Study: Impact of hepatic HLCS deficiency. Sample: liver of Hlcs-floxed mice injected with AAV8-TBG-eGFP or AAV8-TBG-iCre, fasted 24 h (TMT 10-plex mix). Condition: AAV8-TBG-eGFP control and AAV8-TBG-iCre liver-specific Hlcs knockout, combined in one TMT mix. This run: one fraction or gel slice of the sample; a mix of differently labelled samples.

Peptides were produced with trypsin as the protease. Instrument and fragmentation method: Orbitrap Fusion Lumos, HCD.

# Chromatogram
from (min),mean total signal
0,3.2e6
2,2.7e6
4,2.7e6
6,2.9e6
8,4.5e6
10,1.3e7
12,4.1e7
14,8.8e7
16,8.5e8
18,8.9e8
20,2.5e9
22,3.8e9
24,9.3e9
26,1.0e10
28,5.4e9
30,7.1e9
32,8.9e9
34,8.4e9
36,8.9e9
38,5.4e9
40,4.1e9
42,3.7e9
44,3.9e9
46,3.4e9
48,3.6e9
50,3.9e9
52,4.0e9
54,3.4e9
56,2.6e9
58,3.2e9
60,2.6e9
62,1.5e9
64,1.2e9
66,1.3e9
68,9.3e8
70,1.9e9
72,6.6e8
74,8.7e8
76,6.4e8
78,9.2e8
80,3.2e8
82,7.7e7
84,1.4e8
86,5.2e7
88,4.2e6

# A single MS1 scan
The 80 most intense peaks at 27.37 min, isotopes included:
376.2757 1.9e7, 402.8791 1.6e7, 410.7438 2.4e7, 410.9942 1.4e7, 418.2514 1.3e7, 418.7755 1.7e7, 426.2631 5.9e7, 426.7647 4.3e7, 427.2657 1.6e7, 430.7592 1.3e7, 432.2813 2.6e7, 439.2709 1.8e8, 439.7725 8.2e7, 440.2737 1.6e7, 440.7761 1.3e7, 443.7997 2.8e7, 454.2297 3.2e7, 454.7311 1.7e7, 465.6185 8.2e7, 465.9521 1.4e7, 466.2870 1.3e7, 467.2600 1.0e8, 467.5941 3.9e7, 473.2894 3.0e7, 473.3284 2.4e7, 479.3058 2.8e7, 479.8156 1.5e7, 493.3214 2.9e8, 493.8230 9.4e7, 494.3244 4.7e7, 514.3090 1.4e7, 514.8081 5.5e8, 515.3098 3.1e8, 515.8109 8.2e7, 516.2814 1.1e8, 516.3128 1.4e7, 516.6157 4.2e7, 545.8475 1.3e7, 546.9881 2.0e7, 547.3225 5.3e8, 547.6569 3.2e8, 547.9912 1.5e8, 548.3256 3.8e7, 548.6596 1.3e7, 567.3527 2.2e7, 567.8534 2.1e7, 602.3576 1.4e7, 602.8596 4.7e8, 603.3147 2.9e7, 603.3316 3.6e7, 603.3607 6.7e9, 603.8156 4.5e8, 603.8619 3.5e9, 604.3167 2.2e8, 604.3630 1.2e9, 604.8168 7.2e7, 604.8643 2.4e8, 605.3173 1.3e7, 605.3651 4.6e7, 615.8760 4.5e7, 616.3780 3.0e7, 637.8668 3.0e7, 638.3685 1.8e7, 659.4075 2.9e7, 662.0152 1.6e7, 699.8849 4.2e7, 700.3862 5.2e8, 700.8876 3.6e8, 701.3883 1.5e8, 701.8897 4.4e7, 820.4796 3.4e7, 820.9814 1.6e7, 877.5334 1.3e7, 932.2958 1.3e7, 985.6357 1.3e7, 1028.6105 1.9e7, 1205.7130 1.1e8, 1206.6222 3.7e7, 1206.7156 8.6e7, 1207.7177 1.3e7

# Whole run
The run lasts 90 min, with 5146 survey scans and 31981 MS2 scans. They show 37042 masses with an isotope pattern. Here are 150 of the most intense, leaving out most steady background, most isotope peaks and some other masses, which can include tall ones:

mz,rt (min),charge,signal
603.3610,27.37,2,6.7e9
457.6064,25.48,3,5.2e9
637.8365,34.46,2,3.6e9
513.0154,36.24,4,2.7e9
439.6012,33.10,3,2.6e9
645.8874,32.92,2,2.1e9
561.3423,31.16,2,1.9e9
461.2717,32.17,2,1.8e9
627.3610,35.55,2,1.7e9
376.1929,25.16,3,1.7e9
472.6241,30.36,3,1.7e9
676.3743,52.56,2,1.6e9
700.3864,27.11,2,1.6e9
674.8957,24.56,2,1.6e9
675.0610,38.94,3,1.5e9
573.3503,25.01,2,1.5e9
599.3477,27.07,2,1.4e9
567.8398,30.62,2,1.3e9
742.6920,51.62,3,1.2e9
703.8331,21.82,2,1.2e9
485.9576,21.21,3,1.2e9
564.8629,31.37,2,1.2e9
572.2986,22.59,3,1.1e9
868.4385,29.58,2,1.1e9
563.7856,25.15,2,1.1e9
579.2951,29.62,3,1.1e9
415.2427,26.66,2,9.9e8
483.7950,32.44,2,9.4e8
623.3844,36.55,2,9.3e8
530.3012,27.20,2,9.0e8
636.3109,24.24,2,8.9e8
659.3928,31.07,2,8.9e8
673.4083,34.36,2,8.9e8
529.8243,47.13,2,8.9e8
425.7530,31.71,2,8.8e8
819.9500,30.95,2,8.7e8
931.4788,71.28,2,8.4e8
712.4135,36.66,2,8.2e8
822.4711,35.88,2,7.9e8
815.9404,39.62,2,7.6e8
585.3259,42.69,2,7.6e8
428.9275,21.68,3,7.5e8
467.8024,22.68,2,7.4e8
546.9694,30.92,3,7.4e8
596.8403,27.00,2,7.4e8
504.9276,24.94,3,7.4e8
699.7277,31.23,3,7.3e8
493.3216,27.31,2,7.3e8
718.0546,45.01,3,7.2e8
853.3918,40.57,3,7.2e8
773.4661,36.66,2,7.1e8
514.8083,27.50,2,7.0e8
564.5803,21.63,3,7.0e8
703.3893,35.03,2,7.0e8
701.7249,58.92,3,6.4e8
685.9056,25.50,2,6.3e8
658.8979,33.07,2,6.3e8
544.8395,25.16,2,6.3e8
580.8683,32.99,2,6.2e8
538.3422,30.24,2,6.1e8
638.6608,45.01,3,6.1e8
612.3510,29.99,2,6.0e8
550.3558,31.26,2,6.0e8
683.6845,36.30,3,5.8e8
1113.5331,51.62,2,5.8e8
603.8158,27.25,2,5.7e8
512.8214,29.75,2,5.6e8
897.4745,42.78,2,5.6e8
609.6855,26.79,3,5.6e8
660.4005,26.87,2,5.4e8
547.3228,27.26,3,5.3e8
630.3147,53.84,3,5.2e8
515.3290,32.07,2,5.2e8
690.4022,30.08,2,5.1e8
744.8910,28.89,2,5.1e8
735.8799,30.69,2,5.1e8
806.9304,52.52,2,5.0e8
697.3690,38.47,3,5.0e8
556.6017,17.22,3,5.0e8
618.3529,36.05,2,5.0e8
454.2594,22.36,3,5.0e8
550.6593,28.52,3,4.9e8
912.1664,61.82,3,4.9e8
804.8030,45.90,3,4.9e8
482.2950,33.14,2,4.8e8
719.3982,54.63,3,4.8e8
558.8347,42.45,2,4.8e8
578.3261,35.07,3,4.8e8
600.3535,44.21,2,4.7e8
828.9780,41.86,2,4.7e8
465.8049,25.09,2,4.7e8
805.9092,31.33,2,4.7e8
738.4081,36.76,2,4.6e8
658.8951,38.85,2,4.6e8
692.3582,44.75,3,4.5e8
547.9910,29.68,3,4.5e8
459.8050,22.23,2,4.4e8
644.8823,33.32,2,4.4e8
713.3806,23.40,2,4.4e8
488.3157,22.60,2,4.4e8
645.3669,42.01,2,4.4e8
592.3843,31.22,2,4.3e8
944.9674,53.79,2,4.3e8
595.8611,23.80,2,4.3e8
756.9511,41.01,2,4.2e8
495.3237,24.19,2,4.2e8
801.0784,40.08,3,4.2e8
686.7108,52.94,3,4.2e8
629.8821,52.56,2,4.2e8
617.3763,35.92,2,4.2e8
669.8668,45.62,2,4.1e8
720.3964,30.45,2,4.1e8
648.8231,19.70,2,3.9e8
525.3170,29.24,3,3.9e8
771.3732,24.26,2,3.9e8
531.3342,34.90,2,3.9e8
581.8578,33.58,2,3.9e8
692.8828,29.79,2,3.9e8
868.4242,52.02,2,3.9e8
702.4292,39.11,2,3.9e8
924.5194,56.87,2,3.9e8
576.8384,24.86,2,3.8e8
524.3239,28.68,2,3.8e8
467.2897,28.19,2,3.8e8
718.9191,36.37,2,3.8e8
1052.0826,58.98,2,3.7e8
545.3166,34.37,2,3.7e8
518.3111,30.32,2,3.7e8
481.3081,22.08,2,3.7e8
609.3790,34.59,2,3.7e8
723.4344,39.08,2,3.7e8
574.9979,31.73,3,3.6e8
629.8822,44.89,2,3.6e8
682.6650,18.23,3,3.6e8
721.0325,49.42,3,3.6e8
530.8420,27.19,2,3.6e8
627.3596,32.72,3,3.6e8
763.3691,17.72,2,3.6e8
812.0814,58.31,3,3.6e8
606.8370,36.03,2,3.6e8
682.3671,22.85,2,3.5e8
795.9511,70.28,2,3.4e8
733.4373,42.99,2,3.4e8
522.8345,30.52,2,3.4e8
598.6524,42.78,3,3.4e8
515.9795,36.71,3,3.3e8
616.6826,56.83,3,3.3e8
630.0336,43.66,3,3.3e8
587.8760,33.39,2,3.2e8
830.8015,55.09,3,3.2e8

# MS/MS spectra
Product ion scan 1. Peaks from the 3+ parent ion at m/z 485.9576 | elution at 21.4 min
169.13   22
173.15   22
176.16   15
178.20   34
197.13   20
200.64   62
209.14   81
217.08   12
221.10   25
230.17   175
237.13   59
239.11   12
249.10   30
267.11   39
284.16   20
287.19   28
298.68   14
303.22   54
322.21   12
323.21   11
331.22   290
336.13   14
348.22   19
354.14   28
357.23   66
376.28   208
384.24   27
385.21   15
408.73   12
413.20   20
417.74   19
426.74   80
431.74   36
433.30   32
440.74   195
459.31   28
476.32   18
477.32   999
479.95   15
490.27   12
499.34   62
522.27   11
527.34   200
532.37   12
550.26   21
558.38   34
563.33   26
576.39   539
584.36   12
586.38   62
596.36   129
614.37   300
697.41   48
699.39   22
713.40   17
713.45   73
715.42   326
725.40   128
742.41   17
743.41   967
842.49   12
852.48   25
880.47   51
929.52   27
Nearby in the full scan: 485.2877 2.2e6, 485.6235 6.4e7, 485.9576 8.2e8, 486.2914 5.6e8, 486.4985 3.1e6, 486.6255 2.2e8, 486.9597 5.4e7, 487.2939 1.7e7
Labelled peaks:
477.32  y_2
743.41  b_5
576.39  y_3
715.42  a_5
614.37  b_4
331.22  b_1
376.28  y_1
527.34  b_3
440.74  b_6^2+
230.17  tag ion
596.36  b_4-H2O
725.40  b_5-H2O
209.14  internal HV-CO
713.45  y_4
357.23  y_4^2+
499.34  a_3
586.38  a_4
237.13  internal HV
303.22  a_1
880.47  b_6
267.11  internal EH
431.74  b_6-H2O^2+
558.38  y_3-H2O
249.10  internal EH-H2O
459.31  y_2-H2O
354.14  internal SEH
929.52  y_6
563.33  y_8^2+
852.48  a_6
169.13  internal PV-CO
550.26  internal PVSEH
197.13  internal PV
413.20  internal PVSE
284.16  internal PVS
348.22  y_4-H2O^2+
479.95  precursor-H2O^3+
336.13  internal SEH-H2O
842.49  y_5
490.27  b_7^2+
217.08  internal SE
239.11  internal EH-CO
Proposed peptide: (+229.16)-TPVSEHVTK(+229.16)
Certainty: 99%
Could also be: none found
Protein: Albumin (Alb, P07724)

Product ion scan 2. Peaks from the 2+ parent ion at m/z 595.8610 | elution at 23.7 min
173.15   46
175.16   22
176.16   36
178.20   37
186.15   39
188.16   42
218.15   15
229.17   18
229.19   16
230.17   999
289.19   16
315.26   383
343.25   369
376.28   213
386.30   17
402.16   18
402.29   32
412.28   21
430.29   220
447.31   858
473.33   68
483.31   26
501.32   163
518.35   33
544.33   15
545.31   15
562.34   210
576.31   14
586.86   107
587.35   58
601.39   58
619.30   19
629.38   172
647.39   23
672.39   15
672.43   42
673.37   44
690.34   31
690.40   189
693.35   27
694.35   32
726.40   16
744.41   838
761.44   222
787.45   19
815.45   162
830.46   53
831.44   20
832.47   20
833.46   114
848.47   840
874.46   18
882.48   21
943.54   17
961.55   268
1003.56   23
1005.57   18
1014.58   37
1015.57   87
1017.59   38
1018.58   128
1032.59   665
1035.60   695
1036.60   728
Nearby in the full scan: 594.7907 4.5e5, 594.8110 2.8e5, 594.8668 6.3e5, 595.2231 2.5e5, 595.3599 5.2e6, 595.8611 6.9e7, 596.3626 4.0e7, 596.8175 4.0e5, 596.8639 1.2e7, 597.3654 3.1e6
Labelled peaks:
230.17  tag ion
447.31  y_2
848.47  y_6
744.41  b_5
315.26  a_1
343.25  b_1
761.44  y_5
430.29  b_2
376.28  y_1
562.34  y_3
690.40  y_4
629.38  b_4
501.32  b_3
815.45  b_6
586.86  precursor-H2O^2+
473.33  a_3
587.35  precursor-NH3^2+
601.39  a_4
830.46  y_6-H2O
673.37  y_4-NH3
402.29  a_2
483.31  b_3-H2O
412.28  b_2-H2O
831.44  y_6-NH3
787.45  a_6
402.16  internal SAQD
726.40  b_5-H2O
545.31  y_3-NH3
544.33  y_3-H2O
672.39  y_4-H2O
Proposed peptide: (+229.16)-ISAQDAK(+229.16)
Certainty: 99%
Could also be: none found
Protein: Enoyl-CoA hydratase, mitochondrial (Echs1, Q8BH95)

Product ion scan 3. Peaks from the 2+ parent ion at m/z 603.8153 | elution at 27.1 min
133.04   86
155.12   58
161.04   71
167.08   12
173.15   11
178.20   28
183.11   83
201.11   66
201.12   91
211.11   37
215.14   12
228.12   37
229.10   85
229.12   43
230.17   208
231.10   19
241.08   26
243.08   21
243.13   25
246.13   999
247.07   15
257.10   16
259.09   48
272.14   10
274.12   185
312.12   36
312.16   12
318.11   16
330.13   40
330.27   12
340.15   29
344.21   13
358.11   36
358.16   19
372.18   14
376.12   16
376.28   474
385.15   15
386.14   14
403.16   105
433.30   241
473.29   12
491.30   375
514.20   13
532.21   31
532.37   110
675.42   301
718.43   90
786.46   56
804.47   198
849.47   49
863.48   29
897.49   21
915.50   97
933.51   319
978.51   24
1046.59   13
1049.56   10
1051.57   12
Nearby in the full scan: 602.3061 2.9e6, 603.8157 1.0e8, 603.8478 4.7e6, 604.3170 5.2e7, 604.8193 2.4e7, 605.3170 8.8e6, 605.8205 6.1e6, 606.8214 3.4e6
Labelled peaks:
376.28  y_1
230.17  tag ion
201.12  a_2
229.12  b_2
211.11  b_2-H2O
978.51  y_6
Proposed peptide: (+42.01)-SVNMDELK(+229.16)
Certainty: 90%
Could also be: none found
Protein: UBA-like domain-containing protein 1 (Ubald1, Q6P3B2)

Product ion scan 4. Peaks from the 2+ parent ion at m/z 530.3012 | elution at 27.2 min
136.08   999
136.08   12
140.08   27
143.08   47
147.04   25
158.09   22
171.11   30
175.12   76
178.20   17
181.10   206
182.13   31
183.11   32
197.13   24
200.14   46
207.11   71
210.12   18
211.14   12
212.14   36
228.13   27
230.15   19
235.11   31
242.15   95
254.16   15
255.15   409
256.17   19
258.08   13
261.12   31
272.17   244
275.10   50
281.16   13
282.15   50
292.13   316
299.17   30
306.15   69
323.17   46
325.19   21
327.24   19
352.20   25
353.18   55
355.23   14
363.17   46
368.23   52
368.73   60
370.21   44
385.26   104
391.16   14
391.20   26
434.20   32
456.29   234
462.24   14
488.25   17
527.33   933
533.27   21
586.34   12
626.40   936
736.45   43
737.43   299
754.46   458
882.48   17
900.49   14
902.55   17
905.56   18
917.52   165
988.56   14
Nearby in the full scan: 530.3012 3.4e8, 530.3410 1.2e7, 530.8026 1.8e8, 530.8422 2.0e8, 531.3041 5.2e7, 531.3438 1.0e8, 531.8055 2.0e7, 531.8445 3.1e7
Labelled peaks:
136.08  immonium Y
626.40  y_6
527.33  y_5
754.46  y_7
255.15  y_2-NH3
292.13  internal YQ
737.43  y_7-NH3
272.17  y_2
456.29  y_4
917.52  y_8
385.26  y_3
242.15  internal VAA
175.12  y_1
207.11  internal AY-CO
306.15  b_3
368.23  y_3-NH3
143.08  b_2
363.17  internal AYQ
200.14  internal QV-CO
370.21  internal QVAA
434.20  b_4
235.11  internal AY
299.17  internal QVA
171.11  internal VA
228.13  internal QV
391.20  internal YQV
158.09  y_1-NH3
533.27  b_5
256.17  internal AAL
254.16  y_2-H2O
988.56  y_9
900.49  y_8-NH3
355.23  internal VAAL
462.24  internal AYQV
211.14  internal LP
Proposed peptide: AAYQVAALPR
Certainty: 99%
Could also be: none found
Protein: 2-iminobutanoate/2-iminopropanoate deaminase (Rida, P52760)

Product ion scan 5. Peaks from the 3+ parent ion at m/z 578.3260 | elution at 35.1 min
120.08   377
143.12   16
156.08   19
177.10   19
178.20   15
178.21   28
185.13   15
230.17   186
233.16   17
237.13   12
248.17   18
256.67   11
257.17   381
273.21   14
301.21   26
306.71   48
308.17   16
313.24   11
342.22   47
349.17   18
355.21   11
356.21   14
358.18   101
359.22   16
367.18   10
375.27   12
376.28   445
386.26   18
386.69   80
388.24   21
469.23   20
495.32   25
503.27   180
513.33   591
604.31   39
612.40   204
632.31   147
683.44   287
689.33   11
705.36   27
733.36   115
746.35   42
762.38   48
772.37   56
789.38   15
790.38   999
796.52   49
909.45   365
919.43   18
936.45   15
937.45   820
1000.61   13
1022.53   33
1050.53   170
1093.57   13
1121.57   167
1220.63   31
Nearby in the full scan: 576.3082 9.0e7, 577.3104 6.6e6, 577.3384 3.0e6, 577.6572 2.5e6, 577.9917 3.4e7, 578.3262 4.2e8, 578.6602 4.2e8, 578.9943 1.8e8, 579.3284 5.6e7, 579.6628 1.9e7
Labelled peaks:
790.38  b_6
937.45  b_7
513.33  y_2
376.28  y_1
257.17  y_2^2+
120.08  immonium F
909.45  a_7
683.44  y_4
612.40  y_3
230.17  tag ion
503.27  b_3
1050.53  b_8
1121.57  b_9
632.31  b_4
733.36  b_5
772.37  b_6-H2O
796.52  y_5
762.38  a_6
306.71  y_3^2+
342.22  y_4^2+
604.31  a_4
1022.53  a_8
1220.63  b_10
705.36  a_5
301.21  b_1
495.32  y_2-H2O
388.24  b_2
919.43  b_7-H2O
308.17  internal AVH
185.13  internal IA
273.21  a_1
1093.57  a_9
1000.61  y_7
237.13  internal VH
Proposed peptide: (+229.16)-ASDETGFIAVHK(+229.16)
Certainty: 99%
Could also be: none found
Protein: Bifunctional epoxide hydrolase 2 (Ephx2, P34914)

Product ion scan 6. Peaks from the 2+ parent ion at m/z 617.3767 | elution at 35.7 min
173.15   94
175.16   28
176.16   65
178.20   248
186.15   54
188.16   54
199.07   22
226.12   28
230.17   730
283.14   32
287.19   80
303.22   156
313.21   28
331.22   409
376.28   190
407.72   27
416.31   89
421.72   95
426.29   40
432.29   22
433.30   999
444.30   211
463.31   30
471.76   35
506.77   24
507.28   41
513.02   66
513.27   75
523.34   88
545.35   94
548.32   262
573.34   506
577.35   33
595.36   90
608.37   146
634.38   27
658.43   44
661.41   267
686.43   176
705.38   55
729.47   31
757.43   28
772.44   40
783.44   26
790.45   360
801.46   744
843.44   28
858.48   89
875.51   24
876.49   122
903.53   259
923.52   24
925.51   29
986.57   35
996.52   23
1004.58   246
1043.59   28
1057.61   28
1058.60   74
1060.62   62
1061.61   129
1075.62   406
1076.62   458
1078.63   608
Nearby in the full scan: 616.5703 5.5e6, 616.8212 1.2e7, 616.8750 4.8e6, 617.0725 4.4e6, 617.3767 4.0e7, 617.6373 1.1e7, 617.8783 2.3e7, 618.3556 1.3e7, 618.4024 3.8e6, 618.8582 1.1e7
Labelled peaks:
433.30  y_2
801.46  b_5
230.17  tag ion
573.34  b_3
331.22  b_1
790.45  y_5
661.41  y_4
548.32  y_3
903.53  y_6
444.30  b_2
376.28  y_1
686.43  b_4
303.22  a_1
608.37  precursor-H2O^2+
545.35  a_3
416.31  a_2
858.48  b_6
658.43  a_4
772.44  y_5-H2O
426.29  b_2-H2O
783.44  b_5-H2O
Proposed peptide: (+229.16)-TIELDGK(+229.16)
Certainty: 75%
Could also be: (+229.16)-TLEIDGK(+229.16), 20%
Protein: Ras-related protein Rab-1A (Rab1a, P62821) (or a close relative)

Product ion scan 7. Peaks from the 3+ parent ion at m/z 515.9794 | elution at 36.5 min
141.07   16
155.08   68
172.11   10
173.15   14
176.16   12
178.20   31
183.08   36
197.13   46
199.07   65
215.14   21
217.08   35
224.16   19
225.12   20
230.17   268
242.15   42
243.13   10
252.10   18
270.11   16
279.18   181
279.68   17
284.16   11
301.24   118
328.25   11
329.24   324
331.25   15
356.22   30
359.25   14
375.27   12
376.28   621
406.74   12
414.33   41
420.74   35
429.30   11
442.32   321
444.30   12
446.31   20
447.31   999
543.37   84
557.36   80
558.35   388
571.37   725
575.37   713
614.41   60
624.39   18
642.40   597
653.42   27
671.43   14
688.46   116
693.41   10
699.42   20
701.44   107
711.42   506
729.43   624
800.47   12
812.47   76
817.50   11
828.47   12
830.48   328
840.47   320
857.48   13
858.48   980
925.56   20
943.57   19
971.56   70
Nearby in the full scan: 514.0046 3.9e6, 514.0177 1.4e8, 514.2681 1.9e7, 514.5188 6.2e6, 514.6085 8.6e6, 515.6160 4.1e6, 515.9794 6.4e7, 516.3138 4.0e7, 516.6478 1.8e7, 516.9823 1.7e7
Labelled peaks:
447.31  y_2
858.48  b_6
571.37  b_3
575.37  y_3
729.43  b_5
376.28  y_1
642.40  b_4
711.42  b_5-H2O
558.35  y_3-NH3
830.48  a_6
329.24  b_1
442.32  b_2
840.47  b_6-H2O
230.17  tag ion
301.24  a_1
688.46  y_4
701.44  a_5
543.37  a_3
557.36  y_3-H2O
971.56  b_7
199.07  internal SE-H2O
614.41  a_4
242.15  internal IQ
414.33  a_2
217.08  internal SE
215.14  internal IE-CO
225.12  internal IE-H2O
224.16  y_2^2+
943.57  a_7
624.39  b_4-H2O
279.68  y_3-NH3^2+
671.43  y_4-NH3
359.25  y_1-NH3
800.47  y_5-NH3
429.30  y_2-H2O
817.50  y_5
243.13  internal IE
Proposed peptide: (+229.16)-VIEASEIQAK(+229.16)
Certainty: 99%
Could also be: none found
Protein: Selenium-binding protein 2 (Selenbp2, Q63836) (or a close relative)

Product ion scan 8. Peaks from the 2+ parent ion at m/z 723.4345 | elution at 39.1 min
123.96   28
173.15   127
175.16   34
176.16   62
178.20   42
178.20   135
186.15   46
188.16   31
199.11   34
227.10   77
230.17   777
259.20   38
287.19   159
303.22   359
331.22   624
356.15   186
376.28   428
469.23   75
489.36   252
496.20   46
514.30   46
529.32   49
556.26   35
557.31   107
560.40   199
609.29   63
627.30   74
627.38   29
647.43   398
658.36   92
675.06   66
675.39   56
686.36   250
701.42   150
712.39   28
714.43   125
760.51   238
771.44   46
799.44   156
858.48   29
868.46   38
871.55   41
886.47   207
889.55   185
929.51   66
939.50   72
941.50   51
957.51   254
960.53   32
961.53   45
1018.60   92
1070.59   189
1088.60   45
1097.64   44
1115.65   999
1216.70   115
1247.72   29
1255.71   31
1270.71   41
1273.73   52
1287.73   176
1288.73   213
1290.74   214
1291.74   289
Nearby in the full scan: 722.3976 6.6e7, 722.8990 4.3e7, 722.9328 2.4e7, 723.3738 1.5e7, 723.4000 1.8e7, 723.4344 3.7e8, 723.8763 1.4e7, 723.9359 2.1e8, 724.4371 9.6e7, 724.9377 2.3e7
Labelled peaks:
1115.65  y_8
230.17  tag ion
331.22  b_1
376.28  y_1
647.43  y_4
303.22  a_1
957.51  b_7
489.36  y_2
686.36  b_4
760.51  y_5
886.47  b_6
560.40  y_3
1070.59  b_8
356.15  internal PEE
889.55  y_6
799.44  b_5
714.43  precursor-H2O^2+
557.31  b_3
658.36  a_4
1018.60  y_7
227.10  internal PE
469.23  internal PEEL
627.30  internal PEELSA
939.50  b_7-H2O
929.51  a_7
529.32  a_3
771.44  a_5
1097.64  y_8-H2O
871.55  y_6-H2O
868.46  b_6-H2O
556.26  internal PEELS
199.11  internal PE-CO
858.48  a_6
Proposed peptide: (+229.16)-TPEELSAIK(+229.16)
Certainty: 99%
Could also be: none found
Protein: Annexin A5 (Anxa5, P48036)

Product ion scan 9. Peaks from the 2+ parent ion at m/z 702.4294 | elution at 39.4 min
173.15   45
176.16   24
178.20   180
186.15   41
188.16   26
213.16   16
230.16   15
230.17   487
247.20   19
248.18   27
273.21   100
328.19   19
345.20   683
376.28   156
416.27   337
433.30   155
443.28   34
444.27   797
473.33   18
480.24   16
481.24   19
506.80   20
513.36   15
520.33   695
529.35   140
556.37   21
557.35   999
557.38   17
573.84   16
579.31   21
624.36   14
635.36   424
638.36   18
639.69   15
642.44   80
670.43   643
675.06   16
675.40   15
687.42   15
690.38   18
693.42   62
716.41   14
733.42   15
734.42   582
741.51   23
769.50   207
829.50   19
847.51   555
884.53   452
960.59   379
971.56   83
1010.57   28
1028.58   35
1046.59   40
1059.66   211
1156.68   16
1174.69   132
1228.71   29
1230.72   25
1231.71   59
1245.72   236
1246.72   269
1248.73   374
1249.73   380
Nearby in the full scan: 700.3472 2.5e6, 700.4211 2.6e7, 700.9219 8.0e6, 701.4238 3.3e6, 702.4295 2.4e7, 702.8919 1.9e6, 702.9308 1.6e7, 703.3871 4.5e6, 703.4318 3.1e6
Labelled peaks:
557.35  b_3
444.27  b_2
520.33  y_3
345.20  b_1
670.43  b_4
734.42  y_5
847.51  y_6
230.17  tag ion
884.53  b_6
635.36  y_4
960.59  y_7
416.27  a_2
1059.66  y_8
769.50  b_5
376.28  y_1
433.30  y_2
529.35  a_3
971.56  b_7
642.44  a_4
693.42  precursor-H2O^2+
1028.58  b_8
1010.57  b_8-H2O
741.51  a_5
829.50  y_6-H2O
328.19  internal IVD
213.16  internal VI
716.41  y_5-H2O
Proposed peptide: (+229.16)-DVIIVDSGK(+229.16)
Certainty: 99%
Could also be: none found
Protein: Peptidyl-prolyl cis-trans isomerase B (Ppib, P24369)

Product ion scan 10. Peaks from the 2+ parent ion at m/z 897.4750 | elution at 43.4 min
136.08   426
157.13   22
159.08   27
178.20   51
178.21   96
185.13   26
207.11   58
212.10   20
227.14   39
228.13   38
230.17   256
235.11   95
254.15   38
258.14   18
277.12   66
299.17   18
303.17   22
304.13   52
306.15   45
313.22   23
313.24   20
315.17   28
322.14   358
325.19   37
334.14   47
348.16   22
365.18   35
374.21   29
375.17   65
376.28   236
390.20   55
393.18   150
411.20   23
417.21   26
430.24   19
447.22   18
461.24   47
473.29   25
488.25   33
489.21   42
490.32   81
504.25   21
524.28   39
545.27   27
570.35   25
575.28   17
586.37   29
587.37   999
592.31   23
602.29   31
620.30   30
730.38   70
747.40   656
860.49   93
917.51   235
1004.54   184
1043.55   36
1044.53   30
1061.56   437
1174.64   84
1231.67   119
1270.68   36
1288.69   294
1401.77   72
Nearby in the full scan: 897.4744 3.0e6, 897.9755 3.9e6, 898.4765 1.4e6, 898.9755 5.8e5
Labelled peaks:
587.37  y_3
747.40  y_4
1061.56  y_8
136.08  immonium Y
322.14  b_3
1288.69  y_11
230.17  tag ion
376.28  y_1
917.51  y_6
1004.54  y_7
393.18  b_4
1231.67  y_10
235.11  internal AY
860.49  y_5
1174.64  y_9
490.32  y_2
1401.77  y_12
730.38  y_4-NH3
375.17  b_4-H2O
207.11  internal AY-CO
304.13  b_3-H2O
306.15  internal AYA
228.13  internal LGG
1043.55  y_8-H2O
1270.68  y_11-H2O
365.18  a_4
488.25  b_5-H2O
602.29  b_7-H2O
620.30  b_7
1044.53  y_8-NH3
315.17  internal GLGS
159.08  b_2
545.27  b_6-H2O
185.13  internal AL
473.29  y_2-NH3
570.35  y_3-NH3
592.31  a_7
157.13  internal AL-CO
212.10  internal PN
258.14  internal LGS
299.17  internal ALGG
Proposed peptide: SAYALGGLGSGIC(+57.02)PNK(+229.16)
Certainty: 99%
Could also be: none found
Protein: Carbamoyl-phosphate synthase [ammonia], mitochondrial (Cps1, Q8C196)

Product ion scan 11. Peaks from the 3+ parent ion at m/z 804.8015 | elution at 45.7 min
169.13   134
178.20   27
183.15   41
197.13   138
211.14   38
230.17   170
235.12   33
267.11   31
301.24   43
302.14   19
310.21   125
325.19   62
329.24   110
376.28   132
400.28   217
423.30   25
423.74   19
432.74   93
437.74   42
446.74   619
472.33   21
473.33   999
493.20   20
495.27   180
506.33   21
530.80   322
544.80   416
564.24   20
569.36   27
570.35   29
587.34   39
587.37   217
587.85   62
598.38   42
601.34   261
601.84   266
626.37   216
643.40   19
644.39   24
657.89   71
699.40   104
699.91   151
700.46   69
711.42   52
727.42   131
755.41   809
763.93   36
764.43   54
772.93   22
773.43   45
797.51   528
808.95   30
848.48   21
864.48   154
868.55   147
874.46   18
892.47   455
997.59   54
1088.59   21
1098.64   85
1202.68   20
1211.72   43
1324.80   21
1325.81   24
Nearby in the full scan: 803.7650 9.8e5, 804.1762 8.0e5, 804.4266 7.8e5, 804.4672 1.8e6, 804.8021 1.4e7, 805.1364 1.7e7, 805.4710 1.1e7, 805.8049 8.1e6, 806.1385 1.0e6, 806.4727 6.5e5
Labelled peaks:
473.33  y_2
755.41  b_5
446.74  b_6^2+
797.51  y_5
892.47  b_6
544.80  b_8^2+
601.84  b_9^2+ iso1
601.34  b_9^2+
400.28  b_2
587.37  y_3
626.37  b_4
495.27  b_7^2+
230.17  tag ion
864.48  a_6
699.91  b_11-H2O^2+ iso1
868.55  y_6
197.13  internal PV
169.13  internal PV-CO
376.28  y_1
727.42  a_5
310.21  internal PVL
329.24  b_1
699.40  b_11-H2O^2+
1098.64  y_8
657.89  b_10^2+
700.46  y_4
325.19  internal PLN
997.59  y_7
764.43  b_12-H2O^2+ iso1
301.24  a_1
1211.72  y_9
598.38  a_4
437.74  b_6-H2O^2+
183.15  internal PL-CO
211.14  internal PL
763.93  b_12-H2O^2+
235.12  internal HP
267.11  internal EH
570.35  y_3-NH3
569.36  y_3-H2O
423.30  internal PVLL
1325.81  y_10 iso1
772.93  b_12^2+
1324.80  y_10
1088.59  b_8
493.20  internal PEEH
302.14  internal TEA
874.46  b_6-H2O
Proposed peptide: (+229.16)-VAPEEHPVLLTEAPLNPK(+229.16)
Certainty: 99%
Could also be: none found
Protein: Actin, cytoplasmic 2 (Actg1, P63260) (or a close relative)

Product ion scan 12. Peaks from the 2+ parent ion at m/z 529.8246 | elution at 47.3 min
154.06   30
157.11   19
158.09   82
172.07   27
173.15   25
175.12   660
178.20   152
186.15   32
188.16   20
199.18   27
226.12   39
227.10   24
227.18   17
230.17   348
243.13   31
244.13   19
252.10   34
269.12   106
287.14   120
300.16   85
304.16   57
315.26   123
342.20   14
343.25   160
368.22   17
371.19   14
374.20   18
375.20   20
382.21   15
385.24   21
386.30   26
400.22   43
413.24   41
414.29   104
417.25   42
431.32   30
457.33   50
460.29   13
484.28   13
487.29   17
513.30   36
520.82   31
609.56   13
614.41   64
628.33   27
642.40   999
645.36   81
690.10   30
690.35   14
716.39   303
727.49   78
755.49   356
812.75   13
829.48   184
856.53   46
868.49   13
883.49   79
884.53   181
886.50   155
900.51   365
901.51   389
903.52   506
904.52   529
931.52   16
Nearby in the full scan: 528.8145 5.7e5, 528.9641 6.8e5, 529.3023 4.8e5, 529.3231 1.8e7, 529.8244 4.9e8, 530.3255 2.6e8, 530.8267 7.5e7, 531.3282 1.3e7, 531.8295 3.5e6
Labelled peaks:
642.40  b_4
175.12  y_1
755.49  b_5
230.17  tag ion
716.39  y_6
884.53  b_6
343.25  b_1
315.26  a_1
287.14  y_2-NH3
414.29  b_2
300.16  internal ADL
158.09  y_1-NH3
645.36  y_5
727.49  a_5
614.41  a_4
304.16  y_2
856.53  a_6
400.22  y_3-NH3
417.25  y_3
413.24  internal ADLI
513.30  y_4-NH3
520.82  precursor-H2O^2+
243.13  internal IE
628.33  y_5-NH3
199.18  internal LI-CO
386.30  a_2
157.11  y_1-H2O
227.18  internal LI
342.20  internal DLI
Proposed peptide: (+229.16)-LADLIER
Certainty: 90%
Could also be: none found
Protein: Aldehyde dehydrogenase, mitochondrial (Aldh2, P47738) (or a close relative)

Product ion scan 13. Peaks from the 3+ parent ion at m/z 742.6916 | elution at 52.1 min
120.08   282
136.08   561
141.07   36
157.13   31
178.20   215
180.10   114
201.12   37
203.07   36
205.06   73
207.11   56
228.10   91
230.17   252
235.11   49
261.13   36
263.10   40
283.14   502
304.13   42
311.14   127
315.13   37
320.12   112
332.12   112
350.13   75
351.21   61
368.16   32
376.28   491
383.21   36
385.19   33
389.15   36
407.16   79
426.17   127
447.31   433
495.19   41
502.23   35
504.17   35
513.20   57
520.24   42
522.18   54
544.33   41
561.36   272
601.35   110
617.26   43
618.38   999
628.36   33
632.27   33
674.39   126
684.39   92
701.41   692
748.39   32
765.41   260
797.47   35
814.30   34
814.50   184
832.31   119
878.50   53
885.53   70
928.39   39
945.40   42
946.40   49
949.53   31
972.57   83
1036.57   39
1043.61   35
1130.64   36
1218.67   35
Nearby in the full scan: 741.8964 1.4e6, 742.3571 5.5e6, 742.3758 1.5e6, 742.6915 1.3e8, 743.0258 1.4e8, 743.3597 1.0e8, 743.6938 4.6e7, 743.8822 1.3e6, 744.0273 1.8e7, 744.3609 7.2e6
Labelled peaks:
618.38  y_4
701.41  y_5-CH4SO
136.08  immonium Y
283.14  a_2
376.28  y_1
447.31  y_2
120.08  immonium F
561.36  y_3
765.41  y_5
230.17  tag ion
814.50  y_6-CH4SO
311.14  b_2
426.17  b_3
832.31  b_7
332.12  internal FDS-H2O
320.12  internal FGD
601.35  y_4-NH3
972.57  y_8-CH4SO
407.16  internal DSFG
350.13  internal FDS
205.06  internal M(+15.99)G
885.53  y_7-CH4SO
351.21  y_5-CH4SO^2+
513.20  b_4
207.11  internal SF-CO
878.50  y_6
946.40  b_8 iso1
235.11  internal SF
945.40  b_8
495.19  b_4-H2O
544.33  y_3-NH3
263.10  internal FD
1036.57  y_8
201.12  internal LS
203.07  internal DS
383.21  y_5^2+
261.13  internal IM(+15.99)
1130.64  y_10-CH4SO
1043.61  y_9-CH4SO
814.30  b_7-H2O
748.39  y_5-NH3
949.53  y_7
Proposed peptide: YFDSFGDLSSASAIM(+15.99)GNAK(+229.16)
Certainty: 99%
Could also be: none found
Protein: Hemoglobin subunit beta-1 (Hbb-b1, P02088) (or a close relative)

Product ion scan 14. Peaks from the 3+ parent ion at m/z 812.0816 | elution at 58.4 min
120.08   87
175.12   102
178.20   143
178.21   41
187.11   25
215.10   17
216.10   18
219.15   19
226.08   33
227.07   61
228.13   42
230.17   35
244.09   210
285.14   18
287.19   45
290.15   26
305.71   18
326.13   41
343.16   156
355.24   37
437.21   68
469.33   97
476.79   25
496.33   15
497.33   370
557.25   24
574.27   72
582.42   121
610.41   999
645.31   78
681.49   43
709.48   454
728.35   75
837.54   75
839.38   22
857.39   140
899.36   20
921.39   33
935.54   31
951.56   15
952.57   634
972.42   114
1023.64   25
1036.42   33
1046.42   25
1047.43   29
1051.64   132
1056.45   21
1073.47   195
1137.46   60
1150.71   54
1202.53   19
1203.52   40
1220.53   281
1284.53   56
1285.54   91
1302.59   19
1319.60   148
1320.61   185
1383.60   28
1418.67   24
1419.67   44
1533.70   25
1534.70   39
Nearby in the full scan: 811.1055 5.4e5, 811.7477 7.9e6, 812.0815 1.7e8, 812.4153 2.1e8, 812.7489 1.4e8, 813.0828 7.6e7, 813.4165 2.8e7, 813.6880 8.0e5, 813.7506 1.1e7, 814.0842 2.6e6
Labelled peaks:
610.41  b_4
952.57  b_7
709.48  b_5
497.33  b_3
1220.53  y_10-CH4SO
244.09  internal QD
1073.47  y_9-CH4SO
1320.61  y_11-CH4SO iso1
343.16  internal VQD
1319.60  y_11-CH4SO
857.39  y_7-CH4SO
1051.64  b_8
582.42  a_4
972.42  y_8-CH4SO
175.12  y_1
469.33  a_3
120.08  immonium F
645.31  y_5
728.35  y_6-CH4SO
837.54  b_6
574.27  y_4
437.21  y_3
1137.46  y_9
1284.53  y_10
1150.71  b_9
287.19  b_1
681.49  a_5
228.13  internal VQ
1534.70  y_13-CH4SO iso1
230.17  tag ion
1036.42  y_8
921.39  y_7
935.54  b_7-NH3
1383.60  y_11
290.15  y_2
1023.64  a_8
1533.70  y_13-CH4SO
187.11  internal DV-CO
1418.67  y_12-CH4SO
557.25  y_4-NH3
216.10  internal QD-CO
285.14  internal HF
215.10  internal DV
Proposed peptide: (+229.16)-GPLLVQDVVFTDEM(+15.99)AHFDR
Certainty: 99%
Could also be: none found
Protein: Catalase (Cat, P24270)

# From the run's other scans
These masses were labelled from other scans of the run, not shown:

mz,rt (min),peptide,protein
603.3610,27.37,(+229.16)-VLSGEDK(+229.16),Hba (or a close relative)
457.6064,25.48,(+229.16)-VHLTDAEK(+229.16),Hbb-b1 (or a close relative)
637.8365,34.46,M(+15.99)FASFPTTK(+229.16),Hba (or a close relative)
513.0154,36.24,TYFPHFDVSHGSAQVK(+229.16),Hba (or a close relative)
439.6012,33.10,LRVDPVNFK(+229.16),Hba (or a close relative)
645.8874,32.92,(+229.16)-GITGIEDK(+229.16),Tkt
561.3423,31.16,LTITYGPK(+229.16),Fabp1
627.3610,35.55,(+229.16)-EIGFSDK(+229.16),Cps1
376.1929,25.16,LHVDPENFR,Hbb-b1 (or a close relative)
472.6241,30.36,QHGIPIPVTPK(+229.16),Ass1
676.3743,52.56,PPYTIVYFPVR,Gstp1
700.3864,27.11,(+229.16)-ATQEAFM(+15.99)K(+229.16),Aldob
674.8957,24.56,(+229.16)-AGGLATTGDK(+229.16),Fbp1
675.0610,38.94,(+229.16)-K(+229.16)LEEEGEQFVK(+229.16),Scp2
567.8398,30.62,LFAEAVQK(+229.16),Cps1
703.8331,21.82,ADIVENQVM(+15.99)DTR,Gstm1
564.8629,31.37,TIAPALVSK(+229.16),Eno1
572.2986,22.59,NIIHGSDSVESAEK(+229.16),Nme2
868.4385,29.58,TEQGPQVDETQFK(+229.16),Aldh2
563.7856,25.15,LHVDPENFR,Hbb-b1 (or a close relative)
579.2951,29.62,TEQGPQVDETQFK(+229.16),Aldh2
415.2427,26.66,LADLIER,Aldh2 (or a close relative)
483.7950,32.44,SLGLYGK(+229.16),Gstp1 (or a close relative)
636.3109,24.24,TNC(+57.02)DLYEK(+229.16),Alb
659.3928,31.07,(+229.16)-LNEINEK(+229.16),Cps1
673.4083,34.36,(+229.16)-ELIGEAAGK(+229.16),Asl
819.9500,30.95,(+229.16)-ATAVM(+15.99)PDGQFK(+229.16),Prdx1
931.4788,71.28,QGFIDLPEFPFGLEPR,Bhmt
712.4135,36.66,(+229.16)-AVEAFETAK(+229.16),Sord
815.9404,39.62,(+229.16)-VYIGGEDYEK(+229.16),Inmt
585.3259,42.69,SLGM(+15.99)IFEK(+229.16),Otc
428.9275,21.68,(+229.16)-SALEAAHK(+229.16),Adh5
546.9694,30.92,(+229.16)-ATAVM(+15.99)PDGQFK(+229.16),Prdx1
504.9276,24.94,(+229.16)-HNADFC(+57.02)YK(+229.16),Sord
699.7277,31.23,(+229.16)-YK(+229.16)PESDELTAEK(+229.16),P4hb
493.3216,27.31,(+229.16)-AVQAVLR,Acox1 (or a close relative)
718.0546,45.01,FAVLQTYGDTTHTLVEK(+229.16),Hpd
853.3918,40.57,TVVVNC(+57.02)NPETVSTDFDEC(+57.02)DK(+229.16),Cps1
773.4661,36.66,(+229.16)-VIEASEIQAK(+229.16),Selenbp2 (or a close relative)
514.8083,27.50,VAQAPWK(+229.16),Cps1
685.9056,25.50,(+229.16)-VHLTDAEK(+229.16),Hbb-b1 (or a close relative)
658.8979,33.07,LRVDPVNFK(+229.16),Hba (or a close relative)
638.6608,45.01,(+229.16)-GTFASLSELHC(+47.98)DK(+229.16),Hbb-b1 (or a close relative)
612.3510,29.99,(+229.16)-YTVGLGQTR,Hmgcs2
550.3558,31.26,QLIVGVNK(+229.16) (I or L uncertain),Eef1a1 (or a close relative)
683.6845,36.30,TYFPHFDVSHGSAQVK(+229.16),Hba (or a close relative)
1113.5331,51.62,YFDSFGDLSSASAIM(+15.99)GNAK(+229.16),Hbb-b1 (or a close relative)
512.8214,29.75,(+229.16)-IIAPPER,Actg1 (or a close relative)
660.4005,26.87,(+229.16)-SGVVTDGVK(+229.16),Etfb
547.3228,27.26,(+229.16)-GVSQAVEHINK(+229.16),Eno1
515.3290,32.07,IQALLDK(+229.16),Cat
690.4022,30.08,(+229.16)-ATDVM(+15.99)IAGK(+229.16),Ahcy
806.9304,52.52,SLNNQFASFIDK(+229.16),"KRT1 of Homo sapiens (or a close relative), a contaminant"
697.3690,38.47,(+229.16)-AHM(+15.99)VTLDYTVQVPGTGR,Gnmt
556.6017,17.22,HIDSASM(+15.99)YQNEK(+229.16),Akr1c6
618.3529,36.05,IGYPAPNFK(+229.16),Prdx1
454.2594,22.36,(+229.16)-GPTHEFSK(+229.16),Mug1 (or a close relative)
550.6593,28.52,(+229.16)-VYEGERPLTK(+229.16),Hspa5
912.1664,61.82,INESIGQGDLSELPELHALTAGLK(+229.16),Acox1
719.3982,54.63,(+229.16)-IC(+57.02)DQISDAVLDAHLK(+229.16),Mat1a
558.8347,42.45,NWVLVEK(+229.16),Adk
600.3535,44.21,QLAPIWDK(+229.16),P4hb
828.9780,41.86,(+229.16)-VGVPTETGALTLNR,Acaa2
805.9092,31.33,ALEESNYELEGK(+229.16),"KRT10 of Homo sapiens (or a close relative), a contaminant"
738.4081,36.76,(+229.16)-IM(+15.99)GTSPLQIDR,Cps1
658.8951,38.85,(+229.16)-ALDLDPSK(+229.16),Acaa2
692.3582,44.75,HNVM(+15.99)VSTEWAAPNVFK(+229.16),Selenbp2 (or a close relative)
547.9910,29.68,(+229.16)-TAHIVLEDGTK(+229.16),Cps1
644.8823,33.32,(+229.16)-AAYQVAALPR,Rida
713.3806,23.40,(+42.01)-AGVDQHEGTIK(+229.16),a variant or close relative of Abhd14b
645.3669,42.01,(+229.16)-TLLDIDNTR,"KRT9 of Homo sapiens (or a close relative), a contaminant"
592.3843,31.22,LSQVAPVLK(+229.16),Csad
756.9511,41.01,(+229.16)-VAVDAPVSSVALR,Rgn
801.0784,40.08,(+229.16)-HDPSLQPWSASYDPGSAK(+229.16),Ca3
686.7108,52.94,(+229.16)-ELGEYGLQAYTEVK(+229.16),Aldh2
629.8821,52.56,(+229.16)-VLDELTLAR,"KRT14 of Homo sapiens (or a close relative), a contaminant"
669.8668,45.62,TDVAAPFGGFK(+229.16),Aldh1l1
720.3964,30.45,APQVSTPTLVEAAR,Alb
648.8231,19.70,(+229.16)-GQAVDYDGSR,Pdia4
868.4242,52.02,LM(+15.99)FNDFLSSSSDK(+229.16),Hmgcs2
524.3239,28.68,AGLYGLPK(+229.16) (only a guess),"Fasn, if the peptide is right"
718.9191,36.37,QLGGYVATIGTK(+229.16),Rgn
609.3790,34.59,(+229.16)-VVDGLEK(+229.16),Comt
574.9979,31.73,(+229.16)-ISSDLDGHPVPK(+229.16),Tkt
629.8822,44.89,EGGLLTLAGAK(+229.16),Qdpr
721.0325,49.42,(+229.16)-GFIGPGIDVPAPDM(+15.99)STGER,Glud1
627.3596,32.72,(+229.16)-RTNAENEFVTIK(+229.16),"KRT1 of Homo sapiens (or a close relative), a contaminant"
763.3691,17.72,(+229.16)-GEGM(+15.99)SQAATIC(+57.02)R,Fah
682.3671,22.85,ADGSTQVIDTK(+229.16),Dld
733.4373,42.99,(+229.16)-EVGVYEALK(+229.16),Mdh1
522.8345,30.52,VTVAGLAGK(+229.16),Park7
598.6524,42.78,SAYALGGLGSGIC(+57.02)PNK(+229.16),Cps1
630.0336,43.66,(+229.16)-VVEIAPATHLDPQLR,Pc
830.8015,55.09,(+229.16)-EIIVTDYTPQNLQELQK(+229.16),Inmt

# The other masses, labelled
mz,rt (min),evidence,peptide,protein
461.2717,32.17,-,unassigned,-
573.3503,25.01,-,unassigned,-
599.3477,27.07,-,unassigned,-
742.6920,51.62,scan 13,YFDSFGDLSSASAIM(+15.99)GNAK(+229.16),Hbb-b1 (or a close relative)
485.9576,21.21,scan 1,(+229.16)-TPVSEHVTK(+229.16),Alb
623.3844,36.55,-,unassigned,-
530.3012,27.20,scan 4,AAYQVAALPR,Rida
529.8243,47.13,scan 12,(+229.16)-LADLIER,Aldh2 (or a close relative)
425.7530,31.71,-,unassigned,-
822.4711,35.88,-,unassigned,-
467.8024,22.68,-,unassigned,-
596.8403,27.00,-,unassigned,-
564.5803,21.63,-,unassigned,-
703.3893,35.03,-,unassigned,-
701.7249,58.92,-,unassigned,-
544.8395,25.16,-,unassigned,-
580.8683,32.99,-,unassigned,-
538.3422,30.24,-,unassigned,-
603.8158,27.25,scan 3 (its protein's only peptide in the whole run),(+42.01)-SVNMDELK(+229.16),Ubald1 (rests on one peptide)
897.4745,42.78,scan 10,SAYALGGLGSGIC(+57.02)PNK(+229.16),Cps1
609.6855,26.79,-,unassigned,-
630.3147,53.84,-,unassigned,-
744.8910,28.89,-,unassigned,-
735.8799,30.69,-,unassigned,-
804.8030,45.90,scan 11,(+229.16)-VAPEEHPVLLTEAPLNPK(+229.16),Actg1 (or a close relative)
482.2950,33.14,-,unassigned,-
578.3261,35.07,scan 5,(+229.16)-ASDETGFIAVHK(+229.16),Ephx2
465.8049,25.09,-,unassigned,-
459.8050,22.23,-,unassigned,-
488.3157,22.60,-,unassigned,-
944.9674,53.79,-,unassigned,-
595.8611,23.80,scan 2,(+229.16)-ISAQDAK(+229.16),Echs1
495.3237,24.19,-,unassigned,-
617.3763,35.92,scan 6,(+229.16)-TIELDGK(+229.16) (I or L uncertain),Rab1a (or a close relative)
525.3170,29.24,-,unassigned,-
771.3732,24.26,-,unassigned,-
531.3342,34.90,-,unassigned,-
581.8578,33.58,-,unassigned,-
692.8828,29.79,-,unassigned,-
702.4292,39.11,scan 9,(+229.16)-DVIIVDSGK(+229.16),Ppib
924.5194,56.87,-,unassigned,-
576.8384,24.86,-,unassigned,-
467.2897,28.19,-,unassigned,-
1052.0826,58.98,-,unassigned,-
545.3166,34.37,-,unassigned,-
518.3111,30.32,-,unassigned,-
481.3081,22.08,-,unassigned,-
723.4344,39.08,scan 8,(+229.16)-TPEELSAIK(+229.16),Anxa5
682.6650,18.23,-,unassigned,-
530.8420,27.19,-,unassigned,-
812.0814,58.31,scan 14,(+229.16)-GPLLVQDVVFTDEM(+15.99)AHFDR,Cat
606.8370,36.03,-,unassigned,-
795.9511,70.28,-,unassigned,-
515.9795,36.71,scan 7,(+229.16)-VIEASEIQAK(+229.16),Selenbp2 (or a close relative)
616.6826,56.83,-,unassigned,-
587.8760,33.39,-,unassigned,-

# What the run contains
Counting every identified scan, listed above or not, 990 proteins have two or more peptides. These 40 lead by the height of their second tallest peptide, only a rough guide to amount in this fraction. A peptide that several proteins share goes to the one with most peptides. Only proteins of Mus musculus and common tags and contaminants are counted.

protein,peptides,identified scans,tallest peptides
"Hemoglobin subunit alpha (Hba, P01942)",10,86,6.7e9 3.6e9 2.7e9
"Hemoglobin subunit beta-1 (Hbb-b1, P02088)",15,271,5.2e9 1.7e9 1.2e9
"Carbamoyl-phosphate synthase [ammonia], mitochondrial (Cps1, Q8C196)",32,149,1.7e9 1.3e9 8.9e8
"Aldehyde dehydrogenase, mitochondrial (Aldh2, P47738)",14,69,1.1e9 9.9e8 4.2e8
"Glutathione S-transferase P 1 (Gstp1, P19157)",7,26,1.6e9 9.4e8 2.6e8
"Albumin (Alb, P07724)",23,92,1.2e9 8.9e8 4.1e8
"Sorbitol dehydrogenase (Sord, Q64442)",9,46,8.2e8 7.4e8 1.6e8
"Hydroxymethylglutaryl-CoA synthase, mitochondrial (Hmgcs2, P54869)",10,70,1.2e9 6.0e8 3.9e8
"Alpha-enolase (Eno1, P17182)",13,70,1.2e9 5.3e8 1.7e8
"Adenosylhomocysteinase (Ahcy, P50247)",12,120,1.2e9 5.1e8 6.6e7
"Peroxiredoxin-1 (Prdx1, P35700)",5,15,8.7e8 5.0e8 9.5e6
"Peroxisomal acyl-coenzyme A oxidase 1 (Acox1, Q9R0H0)",14,41,7.3e8 4.9e8 1.8e8
"Actin, cytoplasmic 2 (Actg1, P63260) (or a close relative)",4,15,5.6e8 4.9e8 1.2e7
"Protein disulfide-isomerase (P4hb, P09103)",7,91,7.3e8 4.7e8 2.9e8
"3-ketoacyl-CoA thiolase, mitochondrial (Acaa2, Q8BWT1)",9,88,4.7e8 4.6e8 8.6e7
"Selenium-binding protein 2 (Selenbp2, Q63836)",15,57,7.1e8 4.5e8 3.2e8
"Regucalcin (Rgn, Q64374)",10,29,4.2e8 3.8e8 1.6e8
"Catalase (Cat, P24270)",12,196,5.2e8 3.6e8 1.9e8
"Transketolase (Tkt, P40142)",11,189,2.1e9 3.6e8 2.7e8
"Keratin, type II cytoskeletal 1 (KRT1, P04264, Homo sapiens), a common contaminant",22,44,5.0e8 3.6e8 1.7e8
"Malate dehydrogenase, cytoplasmic (Mdh1, P14152)",4,15,5.2e8 3.4e8 7.2e7
"Indolethylamine N-methyltransferase (Inmt, P40936)",4,14,7.6e8 3.2e8 2.5e7
"Betaine--homocysteine S-methyltransferase 1 (Bhmt, O35490)",10,104,8.4e8 3.0e8 6.8e7
"Argininosuccinate lyase (Asl, Q91YI0)",8,29,8.9e8 3.0e8 5.5e7
"2-iminobutanoate/2-iminopropanoate deaminase (Rida, P52760)",9,34,9.0e8 2.8e8 1.8e8
"Argininosuccinate synthase (Ass1, P16460)",11,60,1.7e9 2.7e8 1.7e8
"Glutathione S-transferase Mu 1 (Gstm1, P10649)",9,38,1.2e9 2.6e8 1.4e8
"Protein disulfide-isomerase A4 (Pdia4, P08003)",10,18,3.9e8 2.6e8 1.7e8
"Elongation factor 1-alpha 1 (Eef1a1, P10126)",5,10,6.0e8 2.5e8 4.8e7
"Ornithine transcarbamylase, mitochondrial (Otc, P11725)",11,43,7.6e8 2.3e8 1.6e8
"Serotransferrin (Tf, Q921I1)",9,19,2.2e8 2.2e8 1.3e8
"Aldehyde dehydrogenase 1A1 (Aldh1a1, P24549)",9,20,2.0e8 1.8e8 1.2e8
"Large ribosomal subunit protein eL13 (Rpl13, P47963)",4,9,2.7e8 1.8e8 7.6e7
"Estradiol 17 beta-dehydrogenase 5 (Akr1c6, P70694)",6,94,5.0e8 1.6e8 1.4e8
"Keratin, type I cytoskeletal 9 (KRT9, P35527, Homo sapiens), a common contaminant",15,69,4.4e8 1.5e8 1.2e8
"Carbonic anhydrase 3 (Ca3, P16015)",8,24,4.2e8 1.5e8 7.8e6
"Glyoxylate reductase/hydroxypyruvate reductase (Grhpr, Q91Z53)",5,15,1.6e8 1.5e8 1.1e8
"S-adenosylmethionine synthase isoform type-1 (Mat1a, Q91X83)",5,14,4.8e8 1.5e8 1.5e8
"Alpha-1-antitrypsin 1-2 (Serpina1b, P22599)",6,15,3.1e8 1.4e8 5.6e6
"4-hydroxyphenylpyruvate dioxygenase (Hpd, P49429)",5,47,7.2e8 1.3e8 1.9e7